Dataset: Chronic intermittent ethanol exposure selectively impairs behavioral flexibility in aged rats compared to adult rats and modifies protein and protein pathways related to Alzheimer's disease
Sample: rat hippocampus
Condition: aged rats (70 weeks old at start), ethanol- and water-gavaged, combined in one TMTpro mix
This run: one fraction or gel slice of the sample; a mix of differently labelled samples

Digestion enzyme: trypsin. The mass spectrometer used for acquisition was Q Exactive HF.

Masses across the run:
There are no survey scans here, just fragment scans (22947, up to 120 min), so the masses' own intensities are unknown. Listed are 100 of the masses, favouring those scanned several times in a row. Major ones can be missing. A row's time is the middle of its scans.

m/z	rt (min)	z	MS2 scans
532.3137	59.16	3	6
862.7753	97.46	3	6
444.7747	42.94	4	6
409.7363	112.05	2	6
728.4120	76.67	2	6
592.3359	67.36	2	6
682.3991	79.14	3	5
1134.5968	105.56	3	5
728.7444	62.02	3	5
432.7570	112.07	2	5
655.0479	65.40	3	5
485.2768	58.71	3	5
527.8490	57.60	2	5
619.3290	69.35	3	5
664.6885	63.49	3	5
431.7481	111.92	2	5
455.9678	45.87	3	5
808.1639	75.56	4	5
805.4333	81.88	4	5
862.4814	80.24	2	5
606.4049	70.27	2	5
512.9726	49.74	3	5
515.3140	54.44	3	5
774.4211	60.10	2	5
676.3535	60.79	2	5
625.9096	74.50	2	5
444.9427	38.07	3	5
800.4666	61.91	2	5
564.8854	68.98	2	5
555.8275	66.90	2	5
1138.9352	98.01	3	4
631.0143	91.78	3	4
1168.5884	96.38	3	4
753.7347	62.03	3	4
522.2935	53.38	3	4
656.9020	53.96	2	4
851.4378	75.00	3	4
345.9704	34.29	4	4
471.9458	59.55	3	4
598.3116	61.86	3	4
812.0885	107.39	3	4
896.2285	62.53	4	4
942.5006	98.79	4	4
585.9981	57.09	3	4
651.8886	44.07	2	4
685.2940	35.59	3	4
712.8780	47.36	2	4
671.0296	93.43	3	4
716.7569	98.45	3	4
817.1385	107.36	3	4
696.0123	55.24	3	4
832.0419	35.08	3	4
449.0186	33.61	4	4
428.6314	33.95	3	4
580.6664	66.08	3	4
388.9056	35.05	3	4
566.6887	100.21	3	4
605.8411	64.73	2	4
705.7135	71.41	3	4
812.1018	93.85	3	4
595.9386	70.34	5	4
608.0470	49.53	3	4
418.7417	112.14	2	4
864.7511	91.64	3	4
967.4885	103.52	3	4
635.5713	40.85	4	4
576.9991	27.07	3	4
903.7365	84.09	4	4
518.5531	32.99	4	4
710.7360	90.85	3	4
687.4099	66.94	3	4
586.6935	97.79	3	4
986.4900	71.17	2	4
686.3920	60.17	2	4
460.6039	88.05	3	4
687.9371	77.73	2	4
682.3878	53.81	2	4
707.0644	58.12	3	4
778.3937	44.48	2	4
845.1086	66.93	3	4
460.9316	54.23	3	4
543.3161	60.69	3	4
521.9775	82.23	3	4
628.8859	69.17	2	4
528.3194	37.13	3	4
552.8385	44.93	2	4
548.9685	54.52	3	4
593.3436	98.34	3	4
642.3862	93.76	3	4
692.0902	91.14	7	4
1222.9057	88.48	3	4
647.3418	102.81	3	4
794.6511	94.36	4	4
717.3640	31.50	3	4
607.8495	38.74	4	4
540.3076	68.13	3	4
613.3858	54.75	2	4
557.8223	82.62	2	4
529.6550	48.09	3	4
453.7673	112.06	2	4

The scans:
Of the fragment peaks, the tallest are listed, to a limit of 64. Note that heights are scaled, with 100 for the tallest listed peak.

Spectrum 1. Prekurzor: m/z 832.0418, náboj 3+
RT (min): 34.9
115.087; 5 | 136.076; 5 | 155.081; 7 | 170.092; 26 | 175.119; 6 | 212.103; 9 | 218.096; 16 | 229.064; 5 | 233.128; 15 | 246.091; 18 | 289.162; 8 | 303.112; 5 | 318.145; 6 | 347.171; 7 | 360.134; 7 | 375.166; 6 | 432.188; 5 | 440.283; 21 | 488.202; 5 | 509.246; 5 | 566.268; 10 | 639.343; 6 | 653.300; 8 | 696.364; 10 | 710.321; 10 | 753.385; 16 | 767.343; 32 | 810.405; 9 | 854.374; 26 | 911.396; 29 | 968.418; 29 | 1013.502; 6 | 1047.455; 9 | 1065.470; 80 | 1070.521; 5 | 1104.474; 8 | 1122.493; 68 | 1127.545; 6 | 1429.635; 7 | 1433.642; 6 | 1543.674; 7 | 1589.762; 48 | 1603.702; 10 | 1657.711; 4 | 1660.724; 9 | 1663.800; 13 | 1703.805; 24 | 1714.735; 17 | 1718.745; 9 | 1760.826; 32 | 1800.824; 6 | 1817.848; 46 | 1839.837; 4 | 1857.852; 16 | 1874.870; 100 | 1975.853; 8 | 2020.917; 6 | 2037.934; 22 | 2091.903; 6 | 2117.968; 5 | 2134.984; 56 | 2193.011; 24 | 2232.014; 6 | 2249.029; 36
Candidate: [+304.2071]-NMGGPYGGGNYGPGGSGGSGGYGGR 99%
Assignments:
ion	m/z
Imm-Y	136.08
y1	175.12
GGP internal	212.10
MGG internal	246.09
y3	289.16
y7-H2O²⁺	318.15
y9-H2O²⁺	375.17
NYGP internal	432.19
y5	509.25
y6	566.27
y7	653.30
y8	710.32
y9	767.34
y10	854.37
y11	911.40
y12	968.42
y13-H2O	1047.46
y13	1065.47
y14-H2O	1104.47
y14	1122.49

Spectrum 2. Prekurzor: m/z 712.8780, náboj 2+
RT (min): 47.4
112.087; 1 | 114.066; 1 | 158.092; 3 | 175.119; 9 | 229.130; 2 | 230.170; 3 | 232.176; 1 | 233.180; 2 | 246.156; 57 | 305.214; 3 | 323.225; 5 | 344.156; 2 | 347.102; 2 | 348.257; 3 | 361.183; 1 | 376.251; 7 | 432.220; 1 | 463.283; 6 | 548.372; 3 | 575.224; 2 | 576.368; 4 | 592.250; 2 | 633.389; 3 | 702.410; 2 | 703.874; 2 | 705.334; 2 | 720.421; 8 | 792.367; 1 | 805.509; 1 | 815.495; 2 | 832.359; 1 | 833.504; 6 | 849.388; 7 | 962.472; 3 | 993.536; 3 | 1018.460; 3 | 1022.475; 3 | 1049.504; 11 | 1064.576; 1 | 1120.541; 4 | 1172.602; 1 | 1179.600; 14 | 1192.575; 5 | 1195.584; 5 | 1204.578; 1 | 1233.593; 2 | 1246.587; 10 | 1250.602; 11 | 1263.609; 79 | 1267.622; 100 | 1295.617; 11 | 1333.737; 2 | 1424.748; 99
Candidate: [+304.2071]-ASIGSLC[+57.0215]ADAR 99%
Assignments:
ion	m/z
Imm-R-NH3	112.09
y1-NH3	158.09
y1	175.12
y2-NH3	229.13
y2	246.16
tag ion	305.21
y3-NH3	344.16
C[+57.0215]AD internal	347.10
a1	348.26
y3	361.18
b1	376.25
y4	432.22
b2	463.28
a3	548.37
y5-NH3	575.22
b3	576.37
y5	592.25
b4	633.39
b5-H2O	702.41
precursor-H2O²⁺	703.87
y6	705.33
b5	720.42
y7	792.37
a6	805.51
b6-H2O	815.50
y8-NH3	832.36
b6	833.50
y8	849.39
y9	962.47
b7	993.54
y10	1049.50
b8	1064.58
b9	1179.60
precursor	1424.75

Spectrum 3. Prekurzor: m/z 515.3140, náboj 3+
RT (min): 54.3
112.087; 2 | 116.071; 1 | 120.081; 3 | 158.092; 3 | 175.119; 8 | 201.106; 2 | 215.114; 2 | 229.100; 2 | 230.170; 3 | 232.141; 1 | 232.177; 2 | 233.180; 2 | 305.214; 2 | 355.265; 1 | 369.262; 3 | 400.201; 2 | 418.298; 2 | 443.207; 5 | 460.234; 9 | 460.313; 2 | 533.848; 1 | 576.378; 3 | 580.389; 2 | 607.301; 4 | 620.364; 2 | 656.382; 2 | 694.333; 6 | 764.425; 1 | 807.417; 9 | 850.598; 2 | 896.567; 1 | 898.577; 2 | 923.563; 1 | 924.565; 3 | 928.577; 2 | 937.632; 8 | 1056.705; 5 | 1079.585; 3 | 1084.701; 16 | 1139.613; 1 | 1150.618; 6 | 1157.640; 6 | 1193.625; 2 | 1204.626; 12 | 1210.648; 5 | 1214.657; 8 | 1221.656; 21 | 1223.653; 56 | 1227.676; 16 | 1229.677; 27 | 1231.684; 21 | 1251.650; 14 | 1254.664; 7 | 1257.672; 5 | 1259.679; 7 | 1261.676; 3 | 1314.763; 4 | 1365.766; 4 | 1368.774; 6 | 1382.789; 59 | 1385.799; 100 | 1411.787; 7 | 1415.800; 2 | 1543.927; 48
Candidate: [+304.2071]-K[+304.2071]LSFPMGR 90%
Assignments:
ion	m/z
Imm-R-NH3	112.09
Imm-F	120.08
y1-NH3	158.09
y1	175.12
y2-NH3	215.11
y2	232.14
tag ion	305.21
b1²⁺	369.26
y4-NH3	443.21
y4	460.23
b3-H2O²⁺	460.31
b4-H2O²⁺	533.85
y5	607.30
y6	694.33
y7	807.42
b2	850.60
b3	937.63
a4	1056.71
b4	1084.70
precursor	1543.93

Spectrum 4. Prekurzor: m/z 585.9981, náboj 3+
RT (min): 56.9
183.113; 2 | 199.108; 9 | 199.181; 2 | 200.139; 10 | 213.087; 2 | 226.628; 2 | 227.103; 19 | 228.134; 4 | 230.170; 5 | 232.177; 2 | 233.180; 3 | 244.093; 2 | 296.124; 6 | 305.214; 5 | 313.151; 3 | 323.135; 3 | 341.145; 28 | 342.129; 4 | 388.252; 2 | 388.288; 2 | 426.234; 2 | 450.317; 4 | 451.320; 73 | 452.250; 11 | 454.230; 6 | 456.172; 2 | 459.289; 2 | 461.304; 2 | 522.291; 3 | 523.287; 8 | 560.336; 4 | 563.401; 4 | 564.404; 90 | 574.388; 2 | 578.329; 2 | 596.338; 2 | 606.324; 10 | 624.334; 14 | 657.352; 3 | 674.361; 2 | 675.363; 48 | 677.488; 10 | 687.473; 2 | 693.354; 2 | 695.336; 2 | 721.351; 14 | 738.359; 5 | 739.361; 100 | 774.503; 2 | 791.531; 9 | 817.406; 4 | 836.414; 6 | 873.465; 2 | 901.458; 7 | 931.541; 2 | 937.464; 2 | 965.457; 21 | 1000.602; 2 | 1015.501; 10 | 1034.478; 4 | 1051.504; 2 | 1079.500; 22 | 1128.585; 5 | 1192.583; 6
Candidate: [+304.2071]-M[+15.9949]ATDPENIIK[+304.2071] 99%
Assignments:
ion	m/z
PE-CO internal	199.11
NI-CO internal	200.14
DP internal	213.09
PE internal	227.10
NI internal	228.13
EN internal	244.09
tag ion	305.21
PEN-H2O internal	323.14
PEN internal	341.15
DPE internal	342.13
y1	451.32
b1	452.25
PENI internal	454.23
DPEN internal	456.17
b2-CH4SO	459.29
b2	523.29
b3-CH4SO	560.34
y2	564.40
a3	596.34
b3-H2O	606.32
b3	624.33
b4-CH4SO	675.36
y3	677.49
b4-H2O	721.35
b4	739.36
y4-NH3	774.50
y4	791.53
b5	836.41
b6-CH4SO	901.46
a6	937.46
b6	965.46
y6-NH3	1000.60
b7-CH4SO	1015.50
a7	1051.50
b7	1079.50
b8-CH4SO	1128.59
b8	1192.58

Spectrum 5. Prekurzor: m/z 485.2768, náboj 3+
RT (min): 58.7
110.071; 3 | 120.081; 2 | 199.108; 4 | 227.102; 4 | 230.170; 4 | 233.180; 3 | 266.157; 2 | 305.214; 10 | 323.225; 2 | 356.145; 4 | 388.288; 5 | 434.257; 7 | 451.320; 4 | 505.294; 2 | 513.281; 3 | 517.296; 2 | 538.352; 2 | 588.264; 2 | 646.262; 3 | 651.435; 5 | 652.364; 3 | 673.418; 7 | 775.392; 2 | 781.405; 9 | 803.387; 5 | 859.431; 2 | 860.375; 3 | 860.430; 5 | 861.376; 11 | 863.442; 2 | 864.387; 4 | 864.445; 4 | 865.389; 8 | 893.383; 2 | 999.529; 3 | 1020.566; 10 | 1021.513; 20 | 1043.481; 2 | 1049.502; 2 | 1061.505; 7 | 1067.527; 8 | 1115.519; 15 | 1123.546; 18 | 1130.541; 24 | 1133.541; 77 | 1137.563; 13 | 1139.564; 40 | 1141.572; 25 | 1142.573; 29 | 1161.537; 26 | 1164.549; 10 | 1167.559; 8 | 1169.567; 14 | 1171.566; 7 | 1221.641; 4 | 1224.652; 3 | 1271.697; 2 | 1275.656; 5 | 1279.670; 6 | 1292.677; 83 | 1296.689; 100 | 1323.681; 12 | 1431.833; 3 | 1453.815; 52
Candidate: [+304.2071]-EAFEISK[+304.2071] + a sodium ion in place of a proton (+21.982 Da) (site open) 40%; else something unlisted 60%
Assignments:
ion	m/z
Imm-F	120.08
tag ion	305.21
b1	434.26
y1	451.32
b2	505.29
y2	538.35
y3	651.44
b3	652.36
a4	775.39
b4	803.39
y6	1020.57
precursor	1453.82

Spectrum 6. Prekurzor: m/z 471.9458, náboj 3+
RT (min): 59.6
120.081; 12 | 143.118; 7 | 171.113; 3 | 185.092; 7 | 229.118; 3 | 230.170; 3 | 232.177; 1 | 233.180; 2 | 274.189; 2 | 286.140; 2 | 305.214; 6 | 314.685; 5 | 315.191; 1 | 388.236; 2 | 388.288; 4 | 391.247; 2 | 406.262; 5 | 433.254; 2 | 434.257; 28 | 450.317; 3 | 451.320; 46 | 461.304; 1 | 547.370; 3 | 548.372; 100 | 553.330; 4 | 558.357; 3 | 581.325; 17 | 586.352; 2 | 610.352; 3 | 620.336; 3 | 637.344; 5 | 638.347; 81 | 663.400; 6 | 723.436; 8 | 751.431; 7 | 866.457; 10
Candidate: [+304.2071]-EFGIDPK[+304.2071] 99%
Assignments:
ion	m/z
Imm-F	120.08
GI-CO internal	143.12
GI internal	171.11
ID internal	229.12
GID internal	286.14
tag ion	305.21
a1	406.26
b1	434.26
y1	451.32
y2	548.37
a2	553.33
b2	581.33
a3	610.35
b3-H2O	620.34
b3	638.35
y3	663.40
a4	723.44
b4	751.43
b5	866.46

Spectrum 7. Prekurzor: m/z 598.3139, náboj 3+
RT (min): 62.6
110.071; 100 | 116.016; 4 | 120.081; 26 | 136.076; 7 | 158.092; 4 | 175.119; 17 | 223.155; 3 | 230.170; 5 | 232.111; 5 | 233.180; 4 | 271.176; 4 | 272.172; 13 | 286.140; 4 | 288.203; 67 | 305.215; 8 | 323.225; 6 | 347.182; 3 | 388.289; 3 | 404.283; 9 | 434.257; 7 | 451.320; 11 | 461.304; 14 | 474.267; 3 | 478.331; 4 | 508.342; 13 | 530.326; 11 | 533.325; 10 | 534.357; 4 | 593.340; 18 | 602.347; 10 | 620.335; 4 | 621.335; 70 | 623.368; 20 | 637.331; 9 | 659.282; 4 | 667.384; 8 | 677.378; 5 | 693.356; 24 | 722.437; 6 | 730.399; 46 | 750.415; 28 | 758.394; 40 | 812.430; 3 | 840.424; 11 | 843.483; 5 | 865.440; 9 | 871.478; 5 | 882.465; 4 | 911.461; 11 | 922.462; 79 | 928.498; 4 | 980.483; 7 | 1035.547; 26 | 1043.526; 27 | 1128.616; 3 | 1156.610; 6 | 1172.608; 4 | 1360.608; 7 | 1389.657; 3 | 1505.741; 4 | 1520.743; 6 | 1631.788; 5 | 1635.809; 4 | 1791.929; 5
Candidate: [+304.2071]-VGC[+57.0215]HIGDLYADLR 99%
Assignments:
ion	m/z
Imm-H	110.07
Imm-Y	136.08
y1-NH3	158.09
y1	175.12
y2-NH3	271.18
IGD internal	286.14
y2	288.20
tag ion	305.22
b1	404.28
b2	461.30
y4	474.27
a3	593.34
b3	621.34
y5	637.33
a4	730.40
y6	750.42
b4	758.39
a5	843.48
y7	865.44
b5	871.48
y8	922.46
b6	928.50
y9	1035.55
b7	1043.53
a8	1128.62
b8	1156.61
y10	1172.61
y12	1389.66
b11	1505.74

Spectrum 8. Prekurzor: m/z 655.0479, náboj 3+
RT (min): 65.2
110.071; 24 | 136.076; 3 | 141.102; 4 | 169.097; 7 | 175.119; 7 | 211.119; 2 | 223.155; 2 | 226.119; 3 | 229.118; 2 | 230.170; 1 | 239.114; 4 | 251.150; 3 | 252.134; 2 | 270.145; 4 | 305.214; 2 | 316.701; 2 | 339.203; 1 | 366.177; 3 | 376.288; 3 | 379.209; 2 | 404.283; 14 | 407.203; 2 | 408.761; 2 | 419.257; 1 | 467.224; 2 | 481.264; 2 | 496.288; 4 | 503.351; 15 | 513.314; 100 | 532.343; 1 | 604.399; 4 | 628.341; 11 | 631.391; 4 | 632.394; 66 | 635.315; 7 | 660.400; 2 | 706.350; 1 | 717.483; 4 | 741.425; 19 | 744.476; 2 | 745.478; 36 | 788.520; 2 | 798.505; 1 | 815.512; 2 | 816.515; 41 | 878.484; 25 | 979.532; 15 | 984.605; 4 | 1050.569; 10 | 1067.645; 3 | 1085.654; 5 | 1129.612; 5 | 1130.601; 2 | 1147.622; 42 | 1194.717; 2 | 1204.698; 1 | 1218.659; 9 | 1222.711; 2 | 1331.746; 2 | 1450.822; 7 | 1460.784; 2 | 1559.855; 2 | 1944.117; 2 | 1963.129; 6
Candidate: [+304.2071]-VVEIAPATHLDPQLR 99%
Assignments:
ion	m/z
Imm-H	110.07
AP-CO internal	141.10
AP internal	169.10
y1	175.12
TH-CO internal	211.12
HL-CO internal	223.16
PQ internal	226.12
VE internal	229.12
TH internal	239.11
HL internal	251.15
PAT-H2O internal	252.13
PAT internal	270.15
tag ion	305.21
PQL internal	339.20
HLD internal	366.18
a1	376.29
b1	404.28
PATH internal	407.20
THLD internal	467.22
y8-H2O²⁺	481.26
y4-NH3	496.29
b2	503.35
y4	513.31
a3	604.40
y5	628.34
b3	632.39
PATHLD internal	635.32
a4	717.48
y6	741.43
b4	745.48
a5	788.52
b5-H2O	798.51
b5	816.52
y7	878.48
y8	979.53
b7	984.61
y9	1050.57
b8-H2O	1067.65
b8	1085.65
y10-H2O	1129.61
y10-NH3	1130.60
y10	1147.62
a9	1194.72
b9-H2O	1204.70
y11	1218.66
b9	1222.71
y12	1331.75
b11	1450.82
y13	1460.78
y14	1559.86
precursor	1963.13

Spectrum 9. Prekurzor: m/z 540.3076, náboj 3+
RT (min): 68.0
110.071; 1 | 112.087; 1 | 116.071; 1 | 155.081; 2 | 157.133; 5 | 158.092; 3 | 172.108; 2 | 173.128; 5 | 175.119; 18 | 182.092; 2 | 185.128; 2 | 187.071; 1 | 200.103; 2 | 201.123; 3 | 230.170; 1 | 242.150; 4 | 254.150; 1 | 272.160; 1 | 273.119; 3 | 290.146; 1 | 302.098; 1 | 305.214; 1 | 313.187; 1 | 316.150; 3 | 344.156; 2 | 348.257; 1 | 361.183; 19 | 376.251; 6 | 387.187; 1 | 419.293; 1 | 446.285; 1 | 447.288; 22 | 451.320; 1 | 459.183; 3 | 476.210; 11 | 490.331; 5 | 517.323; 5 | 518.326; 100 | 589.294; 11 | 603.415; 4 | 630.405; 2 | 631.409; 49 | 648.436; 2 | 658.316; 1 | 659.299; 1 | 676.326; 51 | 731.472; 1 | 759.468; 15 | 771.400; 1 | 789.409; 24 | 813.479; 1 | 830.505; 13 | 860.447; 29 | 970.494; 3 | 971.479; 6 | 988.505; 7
Candidate: [+304.2071]-AAAIQAISLDADR 99%
Assignments:
ion	m/z
Imm-R-NH3	112.09
AI-CO internal	157.13
y1-NH3	158.09
QA-CO internal	172.11
IS-CO internal	173.13
y1	175.12
AI internal	185.13
DA internal	187.07
QA internal	200.10
IS internal	201.12
IQ internal	242.15
AIS-H2O internal	254.15
AIS internal	272.16
y2-NH3	273.12
y2	290.15
DAD internal	302.10
tag ion	305.21
AIQ internal	313.19
SLD internal	316.15
y3-NH3	344.16
a1	348.26
y3	361.18
b1	376.25
SLDA internal	387.19
a2	419.29
b2	447.29
y4-NH3	459.18
y4	476.21
a3	490.33
b3	518.33
y5	589.29
a4	603.42
b4	631.41
y6-H2O	658.32
y6-NH3	659.30
y6	676.33
a5	731.47
b5	759.47
y7-H2O	771.40
y7	789.41
b6-NH3	813.48
b6	830.51
y8	860.45
y9-H2O	970.49
y9-NH3	971.48
y9	988.51

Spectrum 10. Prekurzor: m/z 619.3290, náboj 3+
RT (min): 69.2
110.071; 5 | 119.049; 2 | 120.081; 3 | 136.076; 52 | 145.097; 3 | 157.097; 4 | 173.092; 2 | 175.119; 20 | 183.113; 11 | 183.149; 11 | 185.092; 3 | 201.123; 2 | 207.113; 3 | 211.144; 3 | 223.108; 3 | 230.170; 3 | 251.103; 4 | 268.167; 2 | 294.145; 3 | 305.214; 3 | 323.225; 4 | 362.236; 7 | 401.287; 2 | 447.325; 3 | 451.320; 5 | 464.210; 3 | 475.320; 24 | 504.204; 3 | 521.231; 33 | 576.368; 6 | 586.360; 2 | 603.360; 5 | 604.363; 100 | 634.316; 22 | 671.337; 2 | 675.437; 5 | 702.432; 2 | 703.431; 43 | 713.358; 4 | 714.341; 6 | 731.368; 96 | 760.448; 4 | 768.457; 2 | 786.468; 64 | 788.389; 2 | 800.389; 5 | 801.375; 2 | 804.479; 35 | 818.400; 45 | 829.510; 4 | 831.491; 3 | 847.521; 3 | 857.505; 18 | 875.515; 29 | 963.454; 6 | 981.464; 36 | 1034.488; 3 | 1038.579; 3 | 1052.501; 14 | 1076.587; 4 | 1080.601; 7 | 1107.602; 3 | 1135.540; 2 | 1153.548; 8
Candidate: [+304.2071]-GLEVTAYSPLGSSDR 99%
Assignments:
ion	m/z
Imm-Y	136.08
TA-CO internal	145.10
SP-CO internal	157.10
TA internal	173.09
y1	175.12
VT-H2O internal	183.11
PL-CO internal	183.15
SP internal	185.09
VT internal	201.12
PL internal	211.14
YS-CO internal	223.11
YS internal	251.10
PLG internal	268.17
tag ion	305.21
b1	362.24
a2	447.33
y4	464.21
b2	475.32
y5-NH3	504.20
y5	521.23
a3	576.37
b3	604.36
y6	634.32
a4	675.44
b4	703.43
y7-H2O	713.36
y7-NH3	714.34
y7	731.37
b5-H2O	786.47
y8-H2O	800.39
y8-NH3	801.38
b5	804.48
y8	818.40
a6	847.52
b6-H2O	857.51
b6	875.52
y9-H2O	963.45
y9	981.46
y10-H2O	1034.49
b7	1038.58
y10	1052.50
b8-H2O	1107.60
y11-H2O	1135.54
y11	1153.55

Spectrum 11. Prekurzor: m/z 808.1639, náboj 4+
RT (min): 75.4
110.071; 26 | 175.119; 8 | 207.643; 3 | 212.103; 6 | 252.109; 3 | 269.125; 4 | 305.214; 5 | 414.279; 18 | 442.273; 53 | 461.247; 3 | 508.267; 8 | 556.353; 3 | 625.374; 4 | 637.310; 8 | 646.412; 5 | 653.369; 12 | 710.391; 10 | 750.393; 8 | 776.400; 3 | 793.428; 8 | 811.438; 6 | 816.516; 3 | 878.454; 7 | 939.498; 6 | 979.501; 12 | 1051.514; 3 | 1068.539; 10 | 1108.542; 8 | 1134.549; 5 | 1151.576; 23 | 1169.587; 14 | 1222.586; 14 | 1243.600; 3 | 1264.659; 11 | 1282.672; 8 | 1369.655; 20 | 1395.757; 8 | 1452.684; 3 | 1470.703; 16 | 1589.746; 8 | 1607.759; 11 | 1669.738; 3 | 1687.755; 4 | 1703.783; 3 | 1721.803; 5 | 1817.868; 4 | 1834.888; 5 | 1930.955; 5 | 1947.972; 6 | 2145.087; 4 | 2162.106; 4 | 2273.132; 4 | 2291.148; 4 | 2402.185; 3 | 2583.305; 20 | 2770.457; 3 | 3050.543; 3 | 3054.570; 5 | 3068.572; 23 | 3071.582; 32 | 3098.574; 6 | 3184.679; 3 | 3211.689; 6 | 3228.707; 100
Candidate: [+304.2071]-HPNGTQETILLNHTFNETQIEWFR 99%
Assignments:
ion	m/z
Imm-H	110.07
y1	175.12
PN internal	212.10
NH internal	252.11
PNG internal	269.13
tag ion	305.21
a1	414.28
b1	442.27
b6-H2O²⁺	461.25
y3	508.27
a3	625.37
y4	637.31
b3	653.37
b4	710.39
y5	750.39
b5-H2O	793.43
b5	811.44
y6	878.45
b6	939.50
y7	979.50
b7-NH3	1051.51
b7	1068.54
y8	1108.54
b8-H2O	1151.58
b8	1169.59
y9	1222.59
b9-H2O	1264.66
b9	1282.67
y10	1369.66
b10	1395.76
y11-H2O	1452.68
y11	1470.70
y12-H2O	1589.75
y12	1607.76
y13-H2O	1703.78
y13	1721.80
y14-NH3	1817.87
y14	1834.89
y15-NH3	1930.96
y15	1947.97
y17-NH3	2145.09
y17	2162.11
y18-H2O	2273.13
y18	2291.15
y19-NH3	2402.19

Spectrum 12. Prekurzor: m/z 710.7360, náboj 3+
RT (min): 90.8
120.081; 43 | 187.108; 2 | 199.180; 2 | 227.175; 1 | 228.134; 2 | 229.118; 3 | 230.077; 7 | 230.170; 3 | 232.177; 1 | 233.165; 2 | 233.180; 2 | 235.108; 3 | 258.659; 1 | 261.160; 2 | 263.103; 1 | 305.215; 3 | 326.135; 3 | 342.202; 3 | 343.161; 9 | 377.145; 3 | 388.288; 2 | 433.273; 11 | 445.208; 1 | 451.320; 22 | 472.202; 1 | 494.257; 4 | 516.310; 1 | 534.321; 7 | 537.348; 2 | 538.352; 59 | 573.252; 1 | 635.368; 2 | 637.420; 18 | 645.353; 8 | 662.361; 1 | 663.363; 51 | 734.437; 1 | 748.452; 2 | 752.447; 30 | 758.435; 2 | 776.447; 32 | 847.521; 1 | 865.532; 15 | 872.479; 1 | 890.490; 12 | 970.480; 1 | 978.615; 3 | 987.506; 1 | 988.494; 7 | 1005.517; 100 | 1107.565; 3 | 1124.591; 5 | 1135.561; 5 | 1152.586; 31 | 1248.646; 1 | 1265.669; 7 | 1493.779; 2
Candidate: [+304.2071]-QTELNDFLLDVSK[+304.2071] 99%
Assignments:
ion	m/z
Imm-F	120.08
VS internal	187.11
LL-CO internal	199.18
LL internal	227.18
LN internal	228.13
LD internal	229.12
ND internal	230.08
FL-CO internal	233.17
DF-CO internal	235.11
FL internal	261.16
DF internal	263.10
tag ion	305.22
LLD internal	342.20
LND internal	343.16
NDF internal	377.15
b1	433.27
y1	451.32
ELND internal	472.20
b2-H2O	516.31
b2	534.32
y2	538.35
a3	635.37
y3	637.42
b3-H2O	645.35
b3	663.36
y4-H2O	734.44
a4	748.45
y4	752.45
b4-H2O	758.44
b4	776.45
y5-H2O	847.52
y5	865.53
b5-H2O	872.48
b5	890.49
y6	978.62
b6-H2O	987.51
b6-NH3	988.49
b6	1005.52
a7	1124.59
b7-NH3	1135.56
b7	1152.59
b8-NH3	1248.65
b8	1265.67
b10	1493.78

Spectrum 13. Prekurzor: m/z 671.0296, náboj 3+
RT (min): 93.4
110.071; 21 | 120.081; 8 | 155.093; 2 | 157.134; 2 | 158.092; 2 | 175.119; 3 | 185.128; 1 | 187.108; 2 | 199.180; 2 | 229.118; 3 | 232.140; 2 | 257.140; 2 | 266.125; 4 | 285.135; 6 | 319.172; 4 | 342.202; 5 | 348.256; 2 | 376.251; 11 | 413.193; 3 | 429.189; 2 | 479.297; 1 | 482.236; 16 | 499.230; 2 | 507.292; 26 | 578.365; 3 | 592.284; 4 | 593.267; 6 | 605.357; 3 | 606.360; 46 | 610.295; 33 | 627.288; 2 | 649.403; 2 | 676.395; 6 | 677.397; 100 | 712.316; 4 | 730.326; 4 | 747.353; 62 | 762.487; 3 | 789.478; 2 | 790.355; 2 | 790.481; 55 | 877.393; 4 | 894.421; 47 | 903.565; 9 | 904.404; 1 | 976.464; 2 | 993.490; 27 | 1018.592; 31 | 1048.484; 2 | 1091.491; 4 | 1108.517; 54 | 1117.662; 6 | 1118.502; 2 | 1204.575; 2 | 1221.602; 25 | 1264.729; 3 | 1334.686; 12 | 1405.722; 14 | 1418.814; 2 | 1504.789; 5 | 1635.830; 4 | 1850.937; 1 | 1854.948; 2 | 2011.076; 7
Candidate: [+304.2071]-AMVALIDVFHQYSGR 99%
Assignments:
ion	m/z
Imm-H	110.07
Imm-F	120.08
AL-CO internal	157.13
y1-NH3	158.09
y1	175.12
AL internal	185.13
ID internal	229.12
y2	232.14
FH-CO internal	257.14
HQ internal	266.13
FH internal	285.14
y3	319.17
LID internal	342.20
a1	348.26
b1	376.25
FHQ internal	413.19
HQY internal	429.19
a2	479.30
y4	482.24
DVFH internal	499.23
b2	507.29
a3	578.37
y5-H2O	592.28
y5-NH3	593.27
b3	606.36
y5	610.30
a4	649.40
b4	677.40
y6-NH3	730.33
y6	747.35
a5	762.49
b5	790.48
y7-NH3	877.39
y7	894.42
b6	903.57
y8-NH3	976.46
y8	993.49
b7	1018.59
y9-NH3	1091.49
y9	1108.52
b8	1117.66
y10-NH3	1204.58
y10	1221.60
b9	1264.73
y11	1334.69
y12	1405.72
y13	1504.79
y14	1635.83
precursor	2011.08

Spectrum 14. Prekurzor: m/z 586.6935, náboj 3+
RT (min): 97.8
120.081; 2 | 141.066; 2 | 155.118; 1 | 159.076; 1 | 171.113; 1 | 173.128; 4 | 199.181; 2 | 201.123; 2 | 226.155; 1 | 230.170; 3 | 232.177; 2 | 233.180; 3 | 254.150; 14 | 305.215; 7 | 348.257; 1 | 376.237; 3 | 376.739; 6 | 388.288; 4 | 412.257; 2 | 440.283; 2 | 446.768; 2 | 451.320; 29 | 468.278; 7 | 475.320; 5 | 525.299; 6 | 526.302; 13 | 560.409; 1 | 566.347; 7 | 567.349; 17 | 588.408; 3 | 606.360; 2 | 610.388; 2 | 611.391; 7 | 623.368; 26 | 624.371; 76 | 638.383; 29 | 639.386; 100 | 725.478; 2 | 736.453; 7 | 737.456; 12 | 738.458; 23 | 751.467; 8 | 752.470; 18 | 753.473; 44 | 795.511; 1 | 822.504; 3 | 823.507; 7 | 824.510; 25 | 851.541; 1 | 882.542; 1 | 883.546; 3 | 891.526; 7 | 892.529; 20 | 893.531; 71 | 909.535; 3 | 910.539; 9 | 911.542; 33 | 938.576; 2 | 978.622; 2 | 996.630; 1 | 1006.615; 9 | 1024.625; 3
Candidate: [+304.2071]-YGLLASILGDK[+304.2071] 99%
Assignments:
ion	m/z
tag ion	305.22
a1	440.28
y1	451.32
b1	468.28
b2	525.30
y2	566.35
a3	610.39
y3	623.37
b3	638.38
y4	736.45
b4	751.47
b5	822.50
b6-H2O	891.53
b6	909.54

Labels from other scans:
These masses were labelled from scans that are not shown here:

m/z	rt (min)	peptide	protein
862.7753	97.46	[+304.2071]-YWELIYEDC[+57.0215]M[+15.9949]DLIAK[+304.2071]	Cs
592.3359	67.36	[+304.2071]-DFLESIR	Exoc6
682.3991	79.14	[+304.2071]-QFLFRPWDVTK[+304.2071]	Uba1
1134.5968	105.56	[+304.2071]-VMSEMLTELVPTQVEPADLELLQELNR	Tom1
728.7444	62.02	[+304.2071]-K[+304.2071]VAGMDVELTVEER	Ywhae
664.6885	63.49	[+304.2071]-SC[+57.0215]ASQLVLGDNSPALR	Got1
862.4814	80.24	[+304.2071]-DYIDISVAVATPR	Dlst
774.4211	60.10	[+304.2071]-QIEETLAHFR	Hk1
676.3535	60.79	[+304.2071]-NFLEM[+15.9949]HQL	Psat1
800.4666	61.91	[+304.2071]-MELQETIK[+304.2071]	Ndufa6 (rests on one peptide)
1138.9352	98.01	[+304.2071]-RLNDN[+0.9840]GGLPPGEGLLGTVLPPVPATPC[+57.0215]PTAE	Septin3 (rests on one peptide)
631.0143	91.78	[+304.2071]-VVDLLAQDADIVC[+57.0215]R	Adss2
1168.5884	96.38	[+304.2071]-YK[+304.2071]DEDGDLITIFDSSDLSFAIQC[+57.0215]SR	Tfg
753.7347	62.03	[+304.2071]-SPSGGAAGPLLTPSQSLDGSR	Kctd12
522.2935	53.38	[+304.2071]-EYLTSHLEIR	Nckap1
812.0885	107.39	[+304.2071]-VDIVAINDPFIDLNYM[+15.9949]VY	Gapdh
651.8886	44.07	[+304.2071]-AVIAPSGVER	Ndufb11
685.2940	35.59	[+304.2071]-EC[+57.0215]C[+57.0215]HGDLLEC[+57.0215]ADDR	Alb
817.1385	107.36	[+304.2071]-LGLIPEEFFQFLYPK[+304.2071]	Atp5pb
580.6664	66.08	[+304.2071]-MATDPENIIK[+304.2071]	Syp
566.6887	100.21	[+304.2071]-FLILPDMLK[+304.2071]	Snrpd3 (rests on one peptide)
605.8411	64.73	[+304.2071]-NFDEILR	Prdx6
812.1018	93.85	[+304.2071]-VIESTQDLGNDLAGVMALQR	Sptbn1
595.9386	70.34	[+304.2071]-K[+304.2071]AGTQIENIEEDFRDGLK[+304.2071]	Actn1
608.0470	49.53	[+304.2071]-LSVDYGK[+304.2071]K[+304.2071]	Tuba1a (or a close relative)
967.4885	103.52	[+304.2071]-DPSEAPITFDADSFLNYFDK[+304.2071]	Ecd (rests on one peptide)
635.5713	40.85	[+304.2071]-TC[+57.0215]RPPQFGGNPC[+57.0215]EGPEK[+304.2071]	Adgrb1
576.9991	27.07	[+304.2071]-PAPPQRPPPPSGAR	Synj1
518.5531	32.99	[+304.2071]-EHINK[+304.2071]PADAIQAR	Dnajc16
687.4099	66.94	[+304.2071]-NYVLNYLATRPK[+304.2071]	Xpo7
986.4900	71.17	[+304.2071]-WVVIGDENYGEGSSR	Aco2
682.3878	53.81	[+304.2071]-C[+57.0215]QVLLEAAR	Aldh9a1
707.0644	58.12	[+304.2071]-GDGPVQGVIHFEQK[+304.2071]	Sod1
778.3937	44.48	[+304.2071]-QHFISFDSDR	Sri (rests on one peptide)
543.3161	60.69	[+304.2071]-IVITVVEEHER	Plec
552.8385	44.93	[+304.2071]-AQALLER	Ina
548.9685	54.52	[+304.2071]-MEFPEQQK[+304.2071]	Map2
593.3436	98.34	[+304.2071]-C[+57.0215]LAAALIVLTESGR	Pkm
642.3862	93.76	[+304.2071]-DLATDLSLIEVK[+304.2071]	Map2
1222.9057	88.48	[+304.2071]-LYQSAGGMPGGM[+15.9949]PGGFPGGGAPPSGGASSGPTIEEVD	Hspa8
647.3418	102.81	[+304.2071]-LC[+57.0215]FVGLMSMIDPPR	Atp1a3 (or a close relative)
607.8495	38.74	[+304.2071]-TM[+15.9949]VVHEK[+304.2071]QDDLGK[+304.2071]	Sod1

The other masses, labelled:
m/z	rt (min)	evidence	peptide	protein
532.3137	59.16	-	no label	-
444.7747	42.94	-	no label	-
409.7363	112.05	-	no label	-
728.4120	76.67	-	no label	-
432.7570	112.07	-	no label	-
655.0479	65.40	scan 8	[+304.2071]-VVEIAPATHLDPQLR	Pc
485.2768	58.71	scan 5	[+304.2071]-EAFEISK[+304.2071] with a sodium ion in place of a proton (+21.982 Da) (unlocalised) (only a guess)	Ywhaz (or a close relative), if the peptide is right
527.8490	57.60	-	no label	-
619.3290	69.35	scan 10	[+304.2071]-GLEVTAYSPLGSSDR	Akr1a1
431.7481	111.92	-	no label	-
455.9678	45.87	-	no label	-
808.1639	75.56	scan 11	[+304.2071]-HPNGTQETILLNHTFNETQIEWFR	Aco2
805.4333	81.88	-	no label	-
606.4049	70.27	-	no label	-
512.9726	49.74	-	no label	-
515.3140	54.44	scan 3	[+304.2071]-K[+304.2071]LSFPMGR	Synj1
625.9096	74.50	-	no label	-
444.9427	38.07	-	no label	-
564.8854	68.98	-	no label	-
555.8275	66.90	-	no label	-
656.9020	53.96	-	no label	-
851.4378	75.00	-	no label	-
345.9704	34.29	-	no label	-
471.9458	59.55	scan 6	[+304.2071]-EFGIDPK[+304.2071]	Gpi
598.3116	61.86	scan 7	[+304.2071]-VGC[+57.0215]HIGDLYADLR	Sptbn4
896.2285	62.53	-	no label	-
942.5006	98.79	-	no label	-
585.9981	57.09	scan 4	[+304.2071]-M[+15.9949]ATDPENIIK[+304.2071]	Syp
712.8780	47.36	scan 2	[+304.2071]-ASIGSLC[+57.0215]ADAR	Plp1
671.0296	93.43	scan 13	[+304.2071]-AMVALIDVFHQYSGR	S100b
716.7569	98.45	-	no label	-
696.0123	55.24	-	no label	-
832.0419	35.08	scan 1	[+304.2071]-NMGGPYGGGNYGPGGSGGSGGYGGR	Hnrnpa2b1
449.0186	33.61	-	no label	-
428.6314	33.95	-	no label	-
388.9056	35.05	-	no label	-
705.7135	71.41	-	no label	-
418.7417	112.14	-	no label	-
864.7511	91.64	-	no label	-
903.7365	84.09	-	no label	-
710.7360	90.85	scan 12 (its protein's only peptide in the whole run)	[+304.2071]-QTELNDFLLDVSK[+304.2071]	Pde10a (rests on one peptide)
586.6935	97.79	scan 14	[+304.2071]-YGLLASILGDK[+304.2071]	Ndufa10
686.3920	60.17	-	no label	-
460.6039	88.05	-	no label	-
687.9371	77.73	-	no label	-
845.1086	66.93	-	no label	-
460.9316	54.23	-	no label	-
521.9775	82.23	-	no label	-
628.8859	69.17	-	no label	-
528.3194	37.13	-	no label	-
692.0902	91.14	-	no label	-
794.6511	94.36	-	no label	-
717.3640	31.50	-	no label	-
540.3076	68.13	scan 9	[+304.2071]-AAAIQAISLDADR	Sema7a
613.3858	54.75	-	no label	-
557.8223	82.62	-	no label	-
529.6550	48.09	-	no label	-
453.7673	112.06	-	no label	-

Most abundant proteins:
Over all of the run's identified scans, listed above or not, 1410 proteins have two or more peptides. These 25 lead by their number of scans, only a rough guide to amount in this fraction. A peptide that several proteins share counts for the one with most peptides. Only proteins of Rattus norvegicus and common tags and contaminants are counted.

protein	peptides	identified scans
Glyceraldehyde-3-phosphate dehydrogenase (Gapdh, P04797)	17	65
Sodium/potassium-transporting ATPase subunit alpha-3 (Atp1a3, P06687)	22	63
Spectrin beta chain (Sptbn1, A6JQC5)	27	54
Actin, cytoplasmic 2 (Actg1, P63259) (or a close relative)	13	47
Tubulin alpha-1A chain (Tuba1a, P68370) (or a close relative)	19	46
Spectrin alpha chain, non-erythrocytic 1 (Sptan1, P16086)	28	41
Neural cell adhesion molecule 1 (Ncam1, P13596)	8	40
Microtubule-associated protein 2 (Map2, P15146)	17	38
Dihydropyrimidinase-related protein 2 (Dpysl2, P47942)	10	37
Heat shock cognate 71 kDa protein (Hspa8, P63018)	14	34
Dynamin-1 (Dnm1, P21575)	11	34
Gamma-enolase (Eno2, P07323)	15	33
Clathrin heavy chain 1 (Cltc, P11442)	23	32
Aconitate hydratase, mitochondrial (Aco2, Q9ER34)	12	32
Tubulin beta-4B chain (Tubb4b, Q6P9T8)	23	30
V-type proton ATPase subunit B, brain isoform (Atp6v1b2, P62815)	12	29
ATP synthase F(1) complex subunit alpha, mitochondrial (Atp5f1a, P15999)	8	29
ATP synthase F(1) complex catalytic subunit beta, mitochondrial (Atp5f1b, P10719)	8	29
Guanine nucleotide-binding protein G(o) subunit alpha (Gnao1, P59215)	11	28
Calcium/calmodulin-dependent protein kinase type II subunit alpha (Camk2a, P11275)	15	26
Synaptophysin (Syp, P07825)	6	25
Cytoplasmic dynein 1 heavy chain 1 (Dync1h1, P38650)	19	24
Microtubule-associated protein 1A (Map1a, P34926)	16	24
14-3-3 protein epsilon (Ywhae, P62260)	12	24
Thy-1 membrane glycoprotein (Thy1, P01830)	2	24